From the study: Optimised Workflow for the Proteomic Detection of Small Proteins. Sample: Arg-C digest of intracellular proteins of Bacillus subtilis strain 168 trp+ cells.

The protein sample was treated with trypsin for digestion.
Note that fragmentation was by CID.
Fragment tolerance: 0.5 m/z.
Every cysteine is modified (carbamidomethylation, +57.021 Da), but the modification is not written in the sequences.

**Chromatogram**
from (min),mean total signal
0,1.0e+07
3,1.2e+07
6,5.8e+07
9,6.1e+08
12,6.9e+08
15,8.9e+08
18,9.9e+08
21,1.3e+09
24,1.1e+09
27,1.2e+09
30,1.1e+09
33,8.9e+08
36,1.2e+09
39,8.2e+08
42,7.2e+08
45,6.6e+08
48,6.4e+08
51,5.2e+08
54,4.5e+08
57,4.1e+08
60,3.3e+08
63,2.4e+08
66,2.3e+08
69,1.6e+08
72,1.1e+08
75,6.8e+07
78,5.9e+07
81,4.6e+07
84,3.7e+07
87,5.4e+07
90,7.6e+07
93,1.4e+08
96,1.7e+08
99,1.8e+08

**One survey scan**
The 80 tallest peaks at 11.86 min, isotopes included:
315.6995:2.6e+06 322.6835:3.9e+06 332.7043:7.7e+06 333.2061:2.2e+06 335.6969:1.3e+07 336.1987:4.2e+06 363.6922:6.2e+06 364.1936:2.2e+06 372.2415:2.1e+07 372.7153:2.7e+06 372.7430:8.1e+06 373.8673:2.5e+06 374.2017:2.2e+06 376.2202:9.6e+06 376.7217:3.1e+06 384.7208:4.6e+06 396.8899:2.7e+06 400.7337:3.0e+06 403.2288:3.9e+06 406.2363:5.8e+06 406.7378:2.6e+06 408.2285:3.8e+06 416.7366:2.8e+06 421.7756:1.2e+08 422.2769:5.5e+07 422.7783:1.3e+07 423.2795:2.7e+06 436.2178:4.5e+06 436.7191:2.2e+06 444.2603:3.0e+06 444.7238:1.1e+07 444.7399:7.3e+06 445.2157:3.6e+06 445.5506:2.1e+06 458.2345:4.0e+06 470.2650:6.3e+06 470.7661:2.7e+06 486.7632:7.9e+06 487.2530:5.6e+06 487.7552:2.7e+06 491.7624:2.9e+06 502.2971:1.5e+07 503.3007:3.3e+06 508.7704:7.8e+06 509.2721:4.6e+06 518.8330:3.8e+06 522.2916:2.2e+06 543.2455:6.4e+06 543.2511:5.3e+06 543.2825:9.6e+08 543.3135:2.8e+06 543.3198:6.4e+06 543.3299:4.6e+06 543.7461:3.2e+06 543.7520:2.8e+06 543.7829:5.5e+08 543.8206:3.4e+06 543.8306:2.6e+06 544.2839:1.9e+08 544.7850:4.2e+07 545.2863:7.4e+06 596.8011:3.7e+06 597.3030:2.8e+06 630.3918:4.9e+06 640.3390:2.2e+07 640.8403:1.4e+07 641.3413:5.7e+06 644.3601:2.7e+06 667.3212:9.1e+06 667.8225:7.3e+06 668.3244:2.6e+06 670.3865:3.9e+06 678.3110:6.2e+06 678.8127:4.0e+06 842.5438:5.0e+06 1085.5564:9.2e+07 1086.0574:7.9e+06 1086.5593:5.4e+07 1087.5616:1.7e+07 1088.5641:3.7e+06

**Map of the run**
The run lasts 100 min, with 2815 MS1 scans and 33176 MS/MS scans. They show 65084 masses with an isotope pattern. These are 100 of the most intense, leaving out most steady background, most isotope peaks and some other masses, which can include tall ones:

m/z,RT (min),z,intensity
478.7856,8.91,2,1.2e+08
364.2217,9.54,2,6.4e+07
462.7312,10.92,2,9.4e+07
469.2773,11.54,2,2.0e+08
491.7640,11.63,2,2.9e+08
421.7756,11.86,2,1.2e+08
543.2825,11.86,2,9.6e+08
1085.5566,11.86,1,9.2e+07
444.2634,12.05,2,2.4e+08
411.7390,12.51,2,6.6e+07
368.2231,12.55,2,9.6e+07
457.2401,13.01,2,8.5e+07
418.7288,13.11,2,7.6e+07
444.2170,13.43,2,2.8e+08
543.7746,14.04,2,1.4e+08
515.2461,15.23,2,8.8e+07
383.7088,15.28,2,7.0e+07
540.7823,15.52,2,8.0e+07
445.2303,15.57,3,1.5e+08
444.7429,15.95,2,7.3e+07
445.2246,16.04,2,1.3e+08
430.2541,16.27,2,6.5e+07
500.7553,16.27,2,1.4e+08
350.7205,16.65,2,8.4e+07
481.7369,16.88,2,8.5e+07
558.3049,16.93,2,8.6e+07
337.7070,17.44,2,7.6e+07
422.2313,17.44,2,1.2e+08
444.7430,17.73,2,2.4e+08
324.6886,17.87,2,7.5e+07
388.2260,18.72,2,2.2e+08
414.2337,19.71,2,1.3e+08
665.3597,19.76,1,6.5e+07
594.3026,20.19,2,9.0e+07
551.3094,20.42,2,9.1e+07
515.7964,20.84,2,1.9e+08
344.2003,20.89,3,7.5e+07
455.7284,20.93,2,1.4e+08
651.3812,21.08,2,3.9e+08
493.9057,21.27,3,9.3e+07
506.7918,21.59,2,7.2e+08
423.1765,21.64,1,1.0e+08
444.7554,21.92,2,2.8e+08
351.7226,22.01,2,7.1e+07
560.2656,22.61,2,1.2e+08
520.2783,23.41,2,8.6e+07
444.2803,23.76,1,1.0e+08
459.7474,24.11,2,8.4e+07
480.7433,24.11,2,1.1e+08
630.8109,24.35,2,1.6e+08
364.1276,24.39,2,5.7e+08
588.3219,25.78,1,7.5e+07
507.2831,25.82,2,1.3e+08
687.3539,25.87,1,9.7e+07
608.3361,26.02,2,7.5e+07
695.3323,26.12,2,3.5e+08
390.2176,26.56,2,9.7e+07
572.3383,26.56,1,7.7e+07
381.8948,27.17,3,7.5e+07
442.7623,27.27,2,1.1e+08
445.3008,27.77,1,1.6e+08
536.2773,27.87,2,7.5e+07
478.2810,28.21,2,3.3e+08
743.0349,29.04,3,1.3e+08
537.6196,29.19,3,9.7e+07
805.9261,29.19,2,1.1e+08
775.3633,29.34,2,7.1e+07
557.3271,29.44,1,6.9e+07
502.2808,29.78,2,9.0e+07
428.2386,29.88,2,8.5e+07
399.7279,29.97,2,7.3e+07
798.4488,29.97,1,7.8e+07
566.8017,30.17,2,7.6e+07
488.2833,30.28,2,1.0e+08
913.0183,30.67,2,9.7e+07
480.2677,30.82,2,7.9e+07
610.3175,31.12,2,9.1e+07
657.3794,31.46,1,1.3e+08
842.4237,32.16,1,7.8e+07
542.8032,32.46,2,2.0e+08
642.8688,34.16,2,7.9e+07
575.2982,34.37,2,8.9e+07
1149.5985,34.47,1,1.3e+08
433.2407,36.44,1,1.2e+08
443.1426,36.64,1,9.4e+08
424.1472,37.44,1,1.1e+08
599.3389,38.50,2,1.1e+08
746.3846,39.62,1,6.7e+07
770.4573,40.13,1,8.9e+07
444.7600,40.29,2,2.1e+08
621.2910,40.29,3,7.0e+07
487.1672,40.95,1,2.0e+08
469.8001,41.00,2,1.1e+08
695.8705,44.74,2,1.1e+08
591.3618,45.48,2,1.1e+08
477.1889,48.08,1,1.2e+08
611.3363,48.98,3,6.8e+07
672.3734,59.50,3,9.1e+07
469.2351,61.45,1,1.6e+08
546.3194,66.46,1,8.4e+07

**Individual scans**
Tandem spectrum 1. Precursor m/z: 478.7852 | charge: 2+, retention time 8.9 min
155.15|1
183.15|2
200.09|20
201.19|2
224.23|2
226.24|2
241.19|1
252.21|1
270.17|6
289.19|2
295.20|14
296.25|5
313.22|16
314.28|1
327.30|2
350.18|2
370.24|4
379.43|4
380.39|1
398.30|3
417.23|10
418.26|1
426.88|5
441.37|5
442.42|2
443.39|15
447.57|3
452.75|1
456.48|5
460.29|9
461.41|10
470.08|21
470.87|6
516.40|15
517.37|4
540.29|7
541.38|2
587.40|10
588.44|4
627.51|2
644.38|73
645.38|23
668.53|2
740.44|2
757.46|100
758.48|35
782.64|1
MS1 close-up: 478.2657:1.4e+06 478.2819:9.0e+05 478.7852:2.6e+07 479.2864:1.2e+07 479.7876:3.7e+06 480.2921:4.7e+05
Assignment: AKLGAVQNR
Match confidence: 99%
Source protein: Flagellin (hag, P02968) (or a close relative)
Fragment annotation: 183.15 [b2-NH3+], 200.09 [b2+], 289.19 [y2+], 295.20 [b3-H2O+], 313.22 [b3+], 370.24 [b4+], 379.43 [y7++], 417.23 [y3+], 418.26 [y3+ isotope], 441.37 [b5+], 443.39 [y8++], 470.08 [p-H2O++], 516.40 [y4+], 517.37 [y4+ isotope], 540.29 [b6+], 541.38 [b6+ isotope], 587.40 [y5+], 588.44 [y5+ isotope], 644.38 [y6+], 645.38 [y6+ isotope], 757.46 [y7+], 758.48 [y7+ isotope]

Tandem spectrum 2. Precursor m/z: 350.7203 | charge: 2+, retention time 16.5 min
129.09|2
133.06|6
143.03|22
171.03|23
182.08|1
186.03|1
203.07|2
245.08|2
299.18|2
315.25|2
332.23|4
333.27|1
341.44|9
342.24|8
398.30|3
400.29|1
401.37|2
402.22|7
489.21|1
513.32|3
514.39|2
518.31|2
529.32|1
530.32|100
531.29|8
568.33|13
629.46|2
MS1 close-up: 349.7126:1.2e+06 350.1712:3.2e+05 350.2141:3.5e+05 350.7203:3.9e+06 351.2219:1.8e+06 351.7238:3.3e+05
Assignment: AVKVGIN
Match confidence: 99%
Source protein: Glyceraldehyde-3-phosphate dehydrogenase 1 (gapA, P09124)
Fragment annotation: 133.06 [y1+], 143.03 [a2+], 171.03 [b2+], 299.18 [b3+], 341.44 [p-H2O++], 398.30 [b4+], 402.22 [y4+], 513.32 [y5-NH3+], 530.32 [y5+], 531.29 [y5+ isotope], 568.33 [b6+], 629.46 [y6+]

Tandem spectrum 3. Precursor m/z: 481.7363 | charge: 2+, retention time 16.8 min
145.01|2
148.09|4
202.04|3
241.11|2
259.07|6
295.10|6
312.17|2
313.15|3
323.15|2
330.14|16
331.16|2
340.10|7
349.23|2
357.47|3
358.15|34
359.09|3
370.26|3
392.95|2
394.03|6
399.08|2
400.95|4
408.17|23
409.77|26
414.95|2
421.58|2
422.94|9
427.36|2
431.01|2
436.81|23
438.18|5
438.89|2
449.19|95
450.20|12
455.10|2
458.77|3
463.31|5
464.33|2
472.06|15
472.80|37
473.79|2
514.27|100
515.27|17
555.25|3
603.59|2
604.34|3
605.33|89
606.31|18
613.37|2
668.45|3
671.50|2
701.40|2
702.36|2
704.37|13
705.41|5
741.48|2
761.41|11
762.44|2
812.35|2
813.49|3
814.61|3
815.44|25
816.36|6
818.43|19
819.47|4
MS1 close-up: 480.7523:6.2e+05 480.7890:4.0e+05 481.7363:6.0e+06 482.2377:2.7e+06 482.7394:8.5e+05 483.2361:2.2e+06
Assignment: SGGGVRPGFE
Match confidence: 99%
Source protein: Large ribosomal subunit protein uL15 (rplO, P19946)
Fragment annotation: 145.01 [b2+], 148.09 [y1+], 202.04 [b3+], 241.11 [b4-H2O+], 259.07 [b4+], 295.10 [y2+], 330.14 [a5+], 340.10 [b5-H2O+], 358.15 [b5+], 359.09 [b5+ isotope], 408.17 [b9++], 409.77 [y8++], 438.18 [y9++], 449.19 [y4+], 450.20 [y4+ isotope], 472.80 [p-H2O++], 514.27 [b6+], 515.27 [b6+ isotope], 605.33 [y5+], 606.31 [y5+ isotope], 668.45 [b8+], 704.37 [y6+], 705.41 [y6+ isotope], 761.41 [y7+], 762.44 [y7+ isotope], 815.44 [b9+], 816.36 [b9+ isotope], 818.43 [y8+], 819.47 [y8+ isotope]

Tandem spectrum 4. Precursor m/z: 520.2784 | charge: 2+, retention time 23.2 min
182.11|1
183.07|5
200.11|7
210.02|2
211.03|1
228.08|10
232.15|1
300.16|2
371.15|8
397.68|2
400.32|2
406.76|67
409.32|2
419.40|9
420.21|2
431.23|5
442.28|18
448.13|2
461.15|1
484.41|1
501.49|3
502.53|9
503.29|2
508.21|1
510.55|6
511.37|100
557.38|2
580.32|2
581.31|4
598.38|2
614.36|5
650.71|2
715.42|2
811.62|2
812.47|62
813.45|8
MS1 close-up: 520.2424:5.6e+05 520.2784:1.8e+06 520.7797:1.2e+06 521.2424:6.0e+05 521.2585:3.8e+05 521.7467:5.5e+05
Assignment: QVPTGDPLGR
Match confidence: 99%
Source protein: Dihydrolipoyllysine-residue succinyltransferase component of 2-oxoglutarate dehydrogenase complex (odhB, P16263)
Fragment annotation: 200.11 [a2+], 210.02 [b2-H2O+], 228.08 [b2+], 232.15 [y2+], 406.76 [y8++], 442.28 [y4+], 511.37 [p-H2O++], 557.38 [y5+], 580.32 [b6-H2O+], 581.31 [b6-NH3+], 614.36 [y6+], 812.47 [y8+], 813.45 [y8+ isotope]

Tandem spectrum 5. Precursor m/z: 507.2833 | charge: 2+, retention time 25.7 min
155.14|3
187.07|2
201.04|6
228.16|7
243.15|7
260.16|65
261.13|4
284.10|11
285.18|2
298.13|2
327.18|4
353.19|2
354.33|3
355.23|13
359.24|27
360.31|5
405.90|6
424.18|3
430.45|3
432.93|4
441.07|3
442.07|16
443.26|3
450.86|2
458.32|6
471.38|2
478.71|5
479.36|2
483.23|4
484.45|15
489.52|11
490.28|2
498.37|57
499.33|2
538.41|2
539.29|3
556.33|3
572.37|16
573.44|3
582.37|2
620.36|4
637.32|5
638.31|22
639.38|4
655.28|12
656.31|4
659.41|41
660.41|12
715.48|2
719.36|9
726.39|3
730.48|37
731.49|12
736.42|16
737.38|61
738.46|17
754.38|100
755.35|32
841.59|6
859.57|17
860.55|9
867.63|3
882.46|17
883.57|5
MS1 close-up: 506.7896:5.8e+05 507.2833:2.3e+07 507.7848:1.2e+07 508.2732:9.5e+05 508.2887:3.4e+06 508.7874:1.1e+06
Assignment: GPQ(+0.98)ASNVVKL
Match confidence: 99%
Source protein: Cold shock protein CspD (cspD, P51777)
Fragment annotation: 155.14 [b2+], 243.15 [y2-NH3+], 260.16 [y2+], 284.10 [b3+], 327.18 [a4+], 355.23 [b4+], 359.24 [y3+], 360.31 [y3+ isotope], 424.18 [b5-H2O+], 442.07 [b5+ or b9++], 458.32 [y4+], 498.37 [p-H2O++], 539.29 [b6-NH3+], 556.33 [b6+], 572.37 [y5+], 573.44 [y5+ isotope], 637.32 [b7-H2O+], 638.31 [b7-NH3+], 639.38 [b7-NH3+ isotope], 655.28 [b7+], 656.31 [b7+ isotope], 659.41 [y6+], 660.41 [y6+ isotope], 726.39 [a8+], 730.48 [y7+], 731.49 [y7+ isotope], 736.42 [b8-H2O+], 737.38 [b8-NH3+], 738.46 [b8-NH3+ isotope], 754.38 [b8+], 755.35 [b8+ isotope], 859.57 [y8+], 860.55 [y8+ isotope], 882.46 [b9+], 883.57 [b9+ isotope]

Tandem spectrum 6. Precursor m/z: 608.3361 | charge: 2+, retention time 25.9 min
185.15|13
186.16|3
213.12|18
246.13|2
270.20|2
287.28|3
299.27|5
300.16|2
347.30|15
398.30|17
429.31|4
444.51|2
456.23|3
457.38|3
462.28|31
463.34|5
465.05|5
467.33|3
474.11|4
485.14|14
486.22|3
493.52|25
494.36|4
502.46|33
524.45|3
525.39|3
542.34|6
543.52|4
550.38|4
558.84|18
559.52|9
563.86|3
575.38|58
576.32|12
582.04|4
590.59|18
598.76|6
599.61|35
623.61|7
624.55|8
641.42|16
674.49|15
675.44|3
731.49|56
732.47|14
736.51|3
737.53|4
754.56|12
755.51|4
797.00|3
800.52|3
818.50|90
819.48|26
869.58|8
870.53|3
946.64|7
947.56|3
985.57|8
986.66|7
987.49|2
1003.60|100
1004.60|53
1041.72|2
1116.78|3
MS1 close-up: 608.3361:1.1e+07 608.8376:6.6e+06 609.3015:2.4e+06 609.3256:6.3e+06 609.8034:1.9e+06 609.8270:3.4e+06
Assignment: VIGQSGVLDTAR
Match confidence: 99%
Source protein: Malate dehydrogenase (mdh, P49814)
Fragment annotation: 185.15 [a2+], 213.12 [b2+], 246.13 [y2+], 270.20 [b3+], 347.30 [y3+], 398.30 [b4+], 462.28 [y4+], 463.34 [y4+ isotope], 467.33 [b5-H2O+], 485.14 [b5+], 486.22 [b5+ isotope], 493.52 [y10-H2O++], 502.46 [y10++], 524.45 [b6-H2O+], 525.39 [b6-NH3+], 542.34 [b6+], 558.84 [y11++], 575.38 [y5+], 576.32 [y5+ isotope], 599.61 [p-H2O++], 624.55 [b7-NH3+], 641.42 [b7+], 674.49 [y6+], 675.44 [y6+ isotope], 731.49 [y7+], 732.47 [y7+ isotope], 736.51 [b8-H2O+], 737.53 [b8-NH3+], 754.56 [b8+], 755.51 [b8+ isotope], 800.52 [y8-H2O+], 818.50 [y8+], 819.48 [y8+ isotope], 869.58 [b9+], 870.53 [b9+ isotope], 946.64 [y9+], 947.56 [y9+ isotope], 985.57 [y10-H2O+], 1003.60 [y10+], 1004.60 [y10+ isotope], 1041.72 [b11+], 1116.78 [y11+]

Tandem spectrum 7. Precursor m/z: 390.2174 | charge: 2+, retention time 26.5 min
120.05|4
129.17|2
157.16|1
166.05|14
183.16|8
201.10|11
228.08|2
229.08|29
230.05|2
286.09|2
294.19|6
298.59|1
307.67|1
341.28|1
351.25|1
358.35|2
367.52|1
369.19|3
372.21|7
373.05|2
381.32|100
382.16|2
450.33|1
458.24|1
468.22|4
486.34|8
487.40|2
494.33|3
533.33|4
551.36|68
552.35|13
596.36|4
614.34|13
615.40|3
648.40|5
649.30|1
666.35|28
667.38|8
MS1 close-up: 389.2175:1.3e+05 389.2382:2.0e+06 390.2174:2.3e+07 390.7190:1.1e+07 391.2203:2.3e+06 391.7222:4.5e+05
Assignment: IDGTVKF
Match confidence: 98%
Source protein: Large ribosomal subunit protein bL27 (rpmA, P05657)
Fragment annotation: 120.05 [F immonium], 166.05 [y1+], 201.10 [a2+], 229.08 [b2+], 294.19 [y2+], 369.19 [b4-H2O+], 381.32 [p-H2O++], 468.22 [b5-H2O+], 486.34 [b5+], 487.40 [b5+ isotope], 494.33 [y4+], 533.33 [y5-H2O+], 551.36 [y5+], 552.35 [y5+ isotope], 596.36 [b6-H2O+], 614.34 [b6+], 615.40 [b6+ isotope], 648.40 [y6-H2O+], 666.35 [y6+], 667.38 [y6+ isotope]

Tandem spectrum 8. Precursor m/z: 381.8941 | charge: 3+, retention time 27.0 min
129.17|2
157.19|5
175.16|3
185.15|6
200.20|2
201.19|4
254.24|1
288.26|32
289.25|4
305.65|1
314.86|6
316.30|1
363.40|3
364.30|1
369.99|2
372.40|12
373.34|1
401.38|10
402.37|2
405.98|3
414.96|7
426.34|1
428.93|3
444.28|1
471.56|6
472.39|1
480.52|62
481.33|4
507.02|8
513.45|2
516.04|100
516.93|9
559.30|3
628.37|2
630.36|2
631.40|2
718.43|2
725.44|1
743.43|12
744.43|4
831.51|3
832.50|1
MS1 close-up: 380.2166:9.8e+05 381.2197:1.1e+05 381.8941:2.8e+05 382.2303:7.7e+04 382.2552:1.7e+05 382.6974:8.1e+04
Assignment: LAKISDDIIR
Match confidence: 99%
Source protein: Small ribosomal subunit protein bS6 (rpsF, P21468)
Fragment annotation: 175.16 [y1+], 185.15 [b2+], 201.19 [y3++], 288.26 [y2+], 363.40 [b7-H2O++], 372.40 [b7++], 401.38 [y3+], 402.37 [y3+ isotope], 426.34 [b4+], 428.93 [b8++], 480.52 [y8++], 507.02 [y9-H2O++], 516.04 [y9++], 628.37 [b6+], 631.40 [y5+], 718.43 [y6+], 743.43 [b7+], 744.43 [b7+ isotope], 831.51 [y7+], 832.50 [y7+ isotope]

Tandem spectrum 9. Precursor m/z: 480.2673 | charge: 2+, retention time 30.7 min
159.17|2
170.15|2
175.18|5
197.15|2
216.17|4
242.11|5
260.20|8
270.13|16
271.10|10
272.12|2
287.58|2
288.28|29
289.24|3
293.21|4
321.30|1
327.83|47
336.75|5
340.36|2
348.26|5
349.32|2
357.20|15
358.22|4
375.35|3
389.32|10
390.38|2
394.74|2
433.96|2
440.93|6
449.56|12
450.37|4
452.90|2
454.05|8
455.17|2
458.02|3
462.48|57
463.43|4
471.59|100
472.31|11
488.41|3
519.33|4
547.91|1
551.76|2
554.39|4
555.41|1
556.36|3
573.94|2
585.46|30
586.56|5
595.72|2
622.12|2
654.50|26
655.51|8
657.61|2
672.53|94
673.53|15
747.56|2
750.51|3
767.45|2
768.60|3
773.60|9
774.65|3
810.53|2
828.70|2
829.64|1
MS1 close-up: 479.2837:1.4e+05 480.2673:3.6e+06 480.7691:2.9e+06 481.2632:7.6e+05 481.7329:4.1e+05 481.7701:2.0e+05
Assignment: WTSPVTIR
Match confidence: 99%
Source protein: Pyruvate dehydrogenase E1 component subunit beta (pdhB, P21882)
Fragment annotation: 175.18 [y1+], 260.20 [a2+], 270.13 [b2-H2O+], 288.28 [y2+ or b2+], 327.83 [y6-H2O++], 357.20 [b3-H2O+], 375.35 [b3+], 389.32 [y3+], 390.38 [y3+ isotope], 471.59 [p-H2O++], 472.31 [b4+], 488.41 [y4+], 585.46 [y5+], 586.56 [y5+ isotope], 654.50 [y6-H2O+ or b6-H2O+], 672.53 [y6+], 673.53 [y6+ isotope], 773.60 [y7+], 774.65 [y7+ isotope]

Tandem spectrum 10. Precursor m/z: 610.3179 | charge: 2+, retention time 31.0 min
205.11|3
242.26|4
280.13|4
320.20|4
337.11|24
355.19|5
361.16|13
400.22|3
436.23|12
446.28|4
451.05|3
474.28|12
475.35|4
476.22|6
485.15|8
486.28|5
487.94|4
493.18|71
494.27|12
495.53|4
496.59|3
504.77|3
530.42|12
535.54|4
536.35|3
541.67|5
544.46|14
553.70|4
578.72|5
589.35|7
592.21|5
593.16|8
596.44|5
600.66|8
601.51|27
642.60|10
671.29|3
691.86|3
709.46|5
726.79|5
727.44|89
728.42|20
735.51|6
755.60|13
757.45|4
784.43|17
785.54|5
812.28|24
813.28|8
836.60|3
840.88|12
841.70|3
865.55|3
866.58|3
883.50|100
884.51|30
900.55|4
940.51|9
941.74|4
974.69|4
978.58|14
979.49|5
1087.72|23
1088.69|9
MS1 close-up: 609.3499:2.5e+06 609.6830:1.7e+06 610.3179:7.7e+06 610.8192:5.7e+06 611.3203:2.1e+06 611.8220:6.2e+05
Assignment: LKNEEIGVGFN
Match confidence: 99%
Source protein: Chaperonin GroEL (groEL, P28598)
Fragment annotation: 242.26 [b2+], 280.13 [y2+], 320.20 [y3-NH3+], 337.11 [y3+], 436.23 [y4+], 476.22 [y5-NH3+], 485.15 [b4+], 493.18 [y5+], 494.27 [y5+ isotope], 544.46 [b10++], 589.35 [y6-NH3+], 596.44 [b5-H2O+], 601.51 [p-H2O++], 709.46 [b6-H2O+], 727.44 [b6+], 728.42 [b6+ isotope], 735.51 [y7+], 784.43 [b7+], 785.54 [b7+ isotope], 865.55 [b8-H2O+], 883.50 [b8+], 884.51 [b8+ isotope], 940.51 [b9+], 978.58 [y9+], 979.49 [y9+ isotope], 1087.72 [b10+], 1088.69 [b10+ isotope]

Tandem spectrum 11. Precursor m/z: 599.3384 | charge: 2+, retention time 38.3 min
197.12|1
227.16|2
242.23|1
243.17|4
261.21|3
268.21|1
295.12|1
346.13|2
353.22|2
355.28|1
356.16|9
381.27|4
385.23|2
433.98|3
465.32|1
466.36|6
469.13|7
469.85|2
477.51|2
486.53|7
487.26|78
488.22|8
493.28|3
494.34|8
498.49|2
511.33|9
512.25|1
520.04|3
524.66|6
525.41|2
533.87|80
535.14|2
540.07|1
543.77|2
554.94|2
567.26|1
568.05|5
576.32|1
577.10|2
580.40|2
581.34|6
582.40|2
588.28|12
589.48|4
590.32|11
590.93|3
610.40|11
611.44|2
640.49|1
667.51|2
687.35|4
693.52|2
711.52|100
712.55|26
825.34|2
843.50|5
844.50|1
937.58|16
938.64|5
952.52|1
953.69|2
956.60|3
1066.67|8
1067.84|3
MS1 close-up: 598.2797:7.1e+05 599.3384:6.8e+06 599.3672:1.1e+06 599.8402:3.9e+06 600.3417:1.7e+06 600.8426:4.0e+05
Assignment: AGLIRVTPEEL
Match confidence: 90%
Source protein: Protein YukE (yukE, C0SP85)
Fragment annotation: 243.17 [y2-H2O+], 261.21 [y2+], 356.16 [b7++], 487.26 [y4+], 488.22 [y4+ isotope], 493.28 [b5-H2O+], 494.34 [b5-NH3+], 511.33 [b5+], 512.25 [b5+ isotope], 533.87 [b10++], 588.28 [y5+], 589.48 [y5+ isotope], 590.32 [p-H2O++], 610.40 [b6+], 611.44 [b6+ isotope], 687.35 [y6+], 711.52 [b7+], 712.55 [b7+ isotope], 843.50 [y7+], 844.50 [y7+ isotope], 937.58 [b9+], 956.60 [y8+], 1066.67 [b10+], 1067.84 [b10+ isotope]

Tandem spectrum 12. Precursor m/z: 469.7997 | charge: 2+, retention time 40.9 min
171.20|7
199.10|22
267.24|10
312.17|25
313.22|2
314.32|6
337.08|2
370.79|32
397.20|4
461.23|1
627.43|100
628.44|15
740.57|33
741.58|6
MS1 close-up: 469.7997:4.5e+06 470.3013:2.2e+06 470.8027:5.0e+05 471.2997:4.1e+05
Assignment: VVIPIELR
Match confidence: 90%
Source protein: Transition state regulatory protein AbrB (abrB, P08874)
Fragment annotation: 171.20 [a2+], 199.10 [b2+], 312.17 [b3+], 314.32 [y5++], 370.79 [y6++], 627.43 [y5+], 628.44 [y5+ isotope], 740.57 [y6+], 741.58 [y6+ isotope]

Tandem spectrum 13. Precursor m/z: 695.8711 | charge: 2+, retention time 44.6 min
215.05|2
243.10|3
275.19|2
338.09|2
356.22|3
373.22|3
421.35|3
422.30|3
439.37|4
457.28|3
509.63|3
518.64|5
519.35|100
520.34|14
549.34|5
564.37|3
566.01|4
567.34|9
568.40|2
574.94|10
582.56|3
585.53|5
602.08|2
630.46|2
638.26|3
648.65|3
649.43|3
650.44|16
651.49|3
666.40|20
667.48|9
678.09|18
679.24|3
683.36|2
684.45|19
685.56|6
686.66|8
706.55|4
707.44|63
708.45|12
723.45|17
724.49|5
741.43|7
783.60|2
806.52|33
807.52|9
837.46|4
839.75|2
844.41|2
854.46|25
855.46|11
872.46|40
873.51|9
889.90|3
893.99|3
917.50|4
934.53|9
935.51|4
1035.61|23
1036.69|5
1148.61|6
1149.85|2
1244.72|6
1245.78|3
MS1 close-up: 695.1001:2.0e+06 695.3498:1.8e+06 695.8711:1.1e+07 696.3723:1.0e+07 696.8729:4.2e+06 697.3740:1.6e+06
Assignment: ELLTQVGMPFQK
Match confidence: 99%
Source protein: Large ribosomal subunit protein uL5 (rplE, P12877)
Fragment annotation: 243.10 [b2+], 275.19 [y2+], 356.22 [b3+], 422.30 [y3+], 439.37 [b4-H2O+], 457.28 [b4+], 519.35 [y4+], 520.34 [y4+ isotope], 567.34 [b5-H2O+], 574.94 [y10++], 585.53 [b5+], 650.44 [y5+], 651.49 [y5+ isotope], 666.40 [b6-H2O+], 667.48 [b6-H2O+ isotope], 684.45 [b6+], 685.56 [b6+ isotope], 707.44 [y6+], 708.45 [y6+ isotope], 723.45 [b7-H2O+], 741.43 [b7+], 806.52 [y7+], 807.52 [y7+ isotope], 854.46 [b8-H2O+], 872.46 [b8+], 873.51 [b8+ isotope], 917.50 [y8-NH3+], 934.53 [y8+], 935.51 [y8+ isotope], 1035.61 [y9+], 1036.69 [y9+ isotope], 1148.61 [y10+]

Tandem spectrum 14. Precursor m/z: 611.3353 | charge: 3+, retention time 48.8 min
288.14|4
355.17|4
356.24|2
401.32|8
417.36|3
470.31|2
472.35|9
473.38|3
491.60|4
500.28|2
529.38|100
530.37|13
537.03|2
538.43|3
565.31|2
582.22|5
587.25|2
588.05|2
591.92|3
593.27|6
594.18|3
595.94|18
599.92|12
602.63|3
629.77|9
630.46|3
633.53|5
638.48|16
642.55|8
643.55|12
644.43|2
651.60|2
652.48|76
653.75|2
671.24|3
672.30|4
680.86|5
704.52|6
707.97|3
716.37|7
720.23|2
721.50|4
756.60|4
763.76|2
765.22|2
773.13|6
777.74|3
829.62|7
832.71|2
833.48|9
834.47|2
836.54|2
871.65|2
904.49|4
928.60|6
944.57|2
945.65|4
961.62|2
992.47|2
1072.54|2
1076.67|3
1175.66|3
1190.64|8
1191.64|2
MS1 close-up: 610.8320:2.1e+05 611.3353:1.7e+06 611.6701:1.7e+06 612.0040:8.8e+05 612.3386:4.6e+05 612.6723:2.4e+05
Assignment: KLLDYAEAGDNIGALLR
Match confidence: 99%
Source protein: Elongation factor Tu (tuf, P33166)
Fragment annotation: 401.32 [y3+], 417.36 [b7++], 472.35 [y4+], 473.38 [y4+ isotope], 500.28 [y10++], 529.38 [y5+], 530.37 [y5+ isotope], 595.94 [b11++], 633.53 [b5+], 642.55 [y6+], 643.55 [b12-H2O++], 652.48 [b12++], 680.86 [b13++], 704.52 [b6+], 716.37 [b14++], 756.60 [y7+], 773.13 [b15++], 829.62 [b16++], 833.48 [b7+], 834.47 [b7+ isotope], 871.65 [y8+], 904.49 [b8+], 928.60 [y9+], 944.57 [b9-NH3+], 961.62 [b9+], 1076.67 [b10+], 1190.64 [b11+], 1191.64 [b11+ isotope]

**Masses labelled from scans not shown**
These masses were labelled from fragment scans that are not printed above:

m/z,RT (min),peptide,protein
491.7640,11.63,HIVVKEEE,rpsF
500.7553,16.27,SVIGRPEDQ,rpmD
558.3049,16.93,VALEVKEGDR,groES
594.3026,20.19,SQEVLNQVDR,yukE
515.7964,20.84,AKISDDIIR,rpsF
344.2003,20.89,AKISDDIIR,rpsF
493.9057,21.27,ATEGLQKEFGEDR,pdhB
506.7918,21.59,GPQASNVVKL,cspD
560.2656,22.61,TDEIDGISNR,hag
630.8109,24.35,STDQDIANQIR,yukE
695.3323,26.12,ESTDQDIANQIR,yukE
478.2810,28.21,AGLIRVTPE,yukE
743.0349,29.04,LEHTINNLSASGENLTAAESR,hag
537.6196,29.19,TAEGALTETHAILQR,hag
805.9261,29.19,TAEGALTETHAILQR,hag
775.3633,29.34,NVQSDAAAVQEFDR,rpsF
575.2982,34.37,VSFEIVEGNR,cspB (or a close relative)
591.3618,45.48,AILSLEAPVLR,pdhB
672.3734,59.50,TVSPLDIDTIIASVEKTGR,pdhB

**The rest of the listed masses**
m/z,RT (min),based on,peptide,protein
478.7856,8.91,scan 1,AKLGAVQNR,hag (or a close relative)
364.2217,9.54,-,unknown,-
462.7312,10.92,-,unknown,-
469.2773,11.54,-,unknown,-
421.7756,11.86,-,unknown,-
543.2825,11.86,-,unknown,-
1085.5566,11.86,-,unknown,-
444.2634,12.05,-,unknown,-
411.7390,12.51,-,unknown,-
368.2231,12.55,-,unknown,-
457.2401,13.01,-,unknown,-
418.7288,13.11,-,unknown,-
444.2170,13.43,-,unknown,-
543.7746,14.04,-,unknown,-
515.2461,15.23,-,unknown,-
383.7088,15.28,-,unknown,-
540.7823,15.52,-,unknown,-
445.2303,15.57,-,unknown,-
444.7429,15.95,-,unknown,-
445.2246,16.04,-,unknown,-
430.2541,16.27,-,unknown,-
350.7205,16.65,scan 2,AVKVGIN,gapA
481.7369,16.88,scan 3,SGGGVRPGFE,rplO
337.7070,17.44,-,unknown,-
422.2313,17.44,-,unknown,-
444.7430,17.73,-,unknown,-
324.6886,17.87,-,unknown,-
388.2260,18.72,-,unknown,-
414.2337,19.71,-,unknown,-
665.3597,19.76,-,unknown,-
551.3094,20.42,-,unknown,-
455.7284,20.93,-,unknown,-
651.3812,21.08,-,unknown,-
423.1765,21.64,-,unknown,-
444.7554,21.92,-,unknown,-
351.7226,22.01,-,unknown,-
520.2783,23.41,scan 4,QVPTGDPLGR,odhB
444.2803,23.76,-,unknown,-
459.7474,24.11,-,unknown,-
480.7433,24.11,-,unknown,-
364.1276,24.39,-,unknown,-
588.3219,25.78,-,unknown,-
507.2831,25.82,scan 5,GPQ(+0.98)ASNVVKL,cspD
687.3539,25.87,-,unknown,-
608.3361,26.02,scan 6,VIGQSGVLDTAR,mdh
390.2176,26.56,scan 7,IDGTVKF,rpmA
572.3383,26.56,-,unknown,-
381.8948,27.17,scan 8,LAKISDDIIR,rpsF
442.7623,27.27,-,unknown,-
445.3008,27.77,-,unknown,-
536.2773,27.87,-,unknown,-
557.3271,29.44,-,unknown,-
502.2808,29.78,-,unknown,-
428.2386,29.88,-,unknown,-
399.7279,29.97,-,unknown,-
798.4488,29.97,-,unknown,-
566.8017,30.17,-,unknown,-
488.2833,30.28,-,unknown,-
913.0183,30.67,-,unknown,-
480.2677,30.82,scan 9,WTSPVTIR,pdhB
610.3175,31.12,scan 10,LKNEEIGVGFN,groEL
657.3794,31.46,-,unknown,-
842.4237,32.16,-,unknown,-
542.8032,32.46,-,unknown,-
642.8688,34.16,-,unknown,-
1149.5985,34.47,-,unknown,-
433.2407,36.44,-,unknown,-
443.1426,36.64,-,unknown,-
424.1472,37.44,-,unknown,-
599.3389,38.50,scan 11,AGLIRVTPEEL,yukE
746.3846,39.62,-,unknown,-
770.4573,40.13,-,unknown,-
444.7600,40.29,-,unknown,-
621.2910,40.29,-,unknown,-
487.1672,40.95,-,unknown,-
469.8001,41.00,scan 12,VVIPIELR,abrB
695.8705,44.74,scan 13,ELLTQVGMPFQK,rplE
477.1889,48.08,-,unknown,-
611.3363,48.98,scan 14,KLLDYAEAGDNIGALLR,tuf
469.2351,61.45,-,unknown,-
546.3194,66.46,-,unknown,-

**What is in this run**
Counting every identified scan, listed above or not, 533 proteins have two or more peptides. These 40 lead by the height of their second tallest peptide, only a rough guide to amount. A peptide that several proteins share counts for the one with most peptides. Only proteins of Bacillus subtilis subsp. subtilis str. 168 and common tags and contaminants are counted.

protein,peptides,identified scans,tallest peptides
"Protein YukE (yukE, C0SP85)",53,75,3.5e+08 3.3e+08 1.6e+08
"Small ribosomal subunit protein bS6 (rpsF, P21468)",24,69,2.9e+08 1.9e+08 7.5e+07
"Flagellin (hag, P02968)",110,212,1.3e+08 1.2e+08 1.2e+08
"Pyruvate dehydrogenase E1 component subunit beta (pdhB, P21882)",41,139,1.1e+08 9.3e+07 9.1e+07
"Elongation factor Tu (tuf, P33166)",72,102,6.8e+07 6.2e+07 4.8e+07
"ATP synthase subunit alpha (atpA, P37808)",45,67,6.0e+07 5.9e+07 2.4e+07
"Cold shock protein CspB (cspB, P32081)",17,25,8.9e+07 5.9e+07 2.7e+07
"Large ribosomal subunit protein bL27 (rpmA, P05657)",11,14,9.7e+07 5.6e+07 2.2e+07
"Transcription elongation factor GreA (greA, P80240)",10,13,5.5e+07 5.1e+07 5.7e+06
"Large ribosomal subunit protein uL11 (rplK, Q06796)",27,67,5.9e+07 5.0e+07 4.3e+07
"Chaperonin GroEL (groEL, P28598)",109,250,9.1e+07 4.7e+07 4.3e+07
"Cell division protein FtsZ (ftsZ, P17865)",52,111,5.8e+07 4.4e+07 1.8e+07
"Glyceraldehyde-3-phosphate dehydrogenase 1 (gapA, P09124)",44,60,8.4e+07 4.4e+07 4.0e+07
"DNA-directed RNA polymerase subunit epsilon (rpoY, O31718)",11,16,5.7e+07 4.4e+07 1.6e+07
"Dihydrolipoyllysine-residue succinyltransferase component of 2-oxoglutarate dehydrogenase complex (odhB, P16263)",31,35,8.6e+07 4.2e+07 2.0e+07
"Large ribosomal subunit protein uL22 (rplV, P42060)",16,18,4.5e+07 4.1e+07 3.2e+07
"General stress protein Ctc (ctc, P14194)",15,19,4.1e+07 4.0e+07 3.4e+07
"DNA-binding protein HU 1 (hbs, P08821)",37,53,5.6e+07 3.7e+07 3.0e+07
"Large ribosomal subunit protein uL30 (rpmD, P19947)",20,23,1.4e+08 3.7e+07 3.5e+07
"Enoyl-[acyl-carrier-protein] reductase [NADH] FabI (fabI, P54616)",25,37,4.8e+07 3.4e+07 2.0e+07
"ATP synthase subunit beta (atpD, P37809)",31,51,3.3e+07 3.3e+07 3.0e+07
"Trigger factor (tig, P80698)",31,43,3.3e+07 3.1e+07 2.8e+07
"Uncharacterized protein YqeY (yqeY, P54464)",16,19,3.7e+07 3.0e+07 8.8e+06
"Chemotaxis protein CheY (cheY, P24072)",15,17,5.8e+07 2.9e+07 1.6e+07
"Large ribosomal subunit protein uL5 (rplE, P12877)",42,128,1.1e+08 2.8e+07 2.6e+07
"Cold shock protein CspD (cspD, P51777)",11,38,7.2e+08 2.7e+07 2.0e+07
"Large ribosomal subunit protein uL29 (rpmC, P12873)",9,11,3.5e+07 2.7e+07 2.3e+07
"Elongation factor Ts (tsf, P80700)",44,65,2.6e+07 2.4e+07 2.4e+07
"Dihydrolipoyl dehydrogenase (pdhD, P21880)",26,41,3.1e+07 2.4e+07 2.2e+07
"Nucleoside diphosphate kinase (ndk, P31103)",18,33,2.9e+07 2.4e+07 2.3e+07
"Transition state regulatory protein AbrB (abrB, P08874)",19,22,1.1e+08 2.4e+07 9.5e+06
"Malate dehydrogenase (mdh, P49814)",44,66,7.5e+07 2.2e+07 1.8e+07
"Isocitrate dehydrogenase [NADP] (icd, P39126)",34,48,4.1e+07 2.2e+07 1.4e+07
"Succinate--CoA ligase [ADP-forming] subunit beta (sucC, P80886)",32,38,2.5e+07 2.2e+07 1.9e+07
"Large ribosomal subunit protein uL23 (rplW, P42924)",19,21,3.1e+07 2.1e+07 2.1e+07
"Serine/threonine-protein kinase RsbT (rsbT, P42411)",9,9,2.4e+07 2.1e+07 5.9e+06
"Large ribosomal subunit protein uL4 (rplD, P42921)",24,53,2.9e+07 2.0e+07 9.6e+06
"Large ribosomal subunit protein uL10 (rplJ, P42923)",43,48,3.3e+07 2.0e+07 1.6e+07
"Hydroxymethylpyrimidine/phosphomethylpyrimidine kinase (thiD, O31620)",13,17,2.0e+07 2.0e+07 8.0e+06
"Uncharacterized protein YdjI (ydjI, O34789)",4,4,2.7e+07 2.0e+07 1.4e+06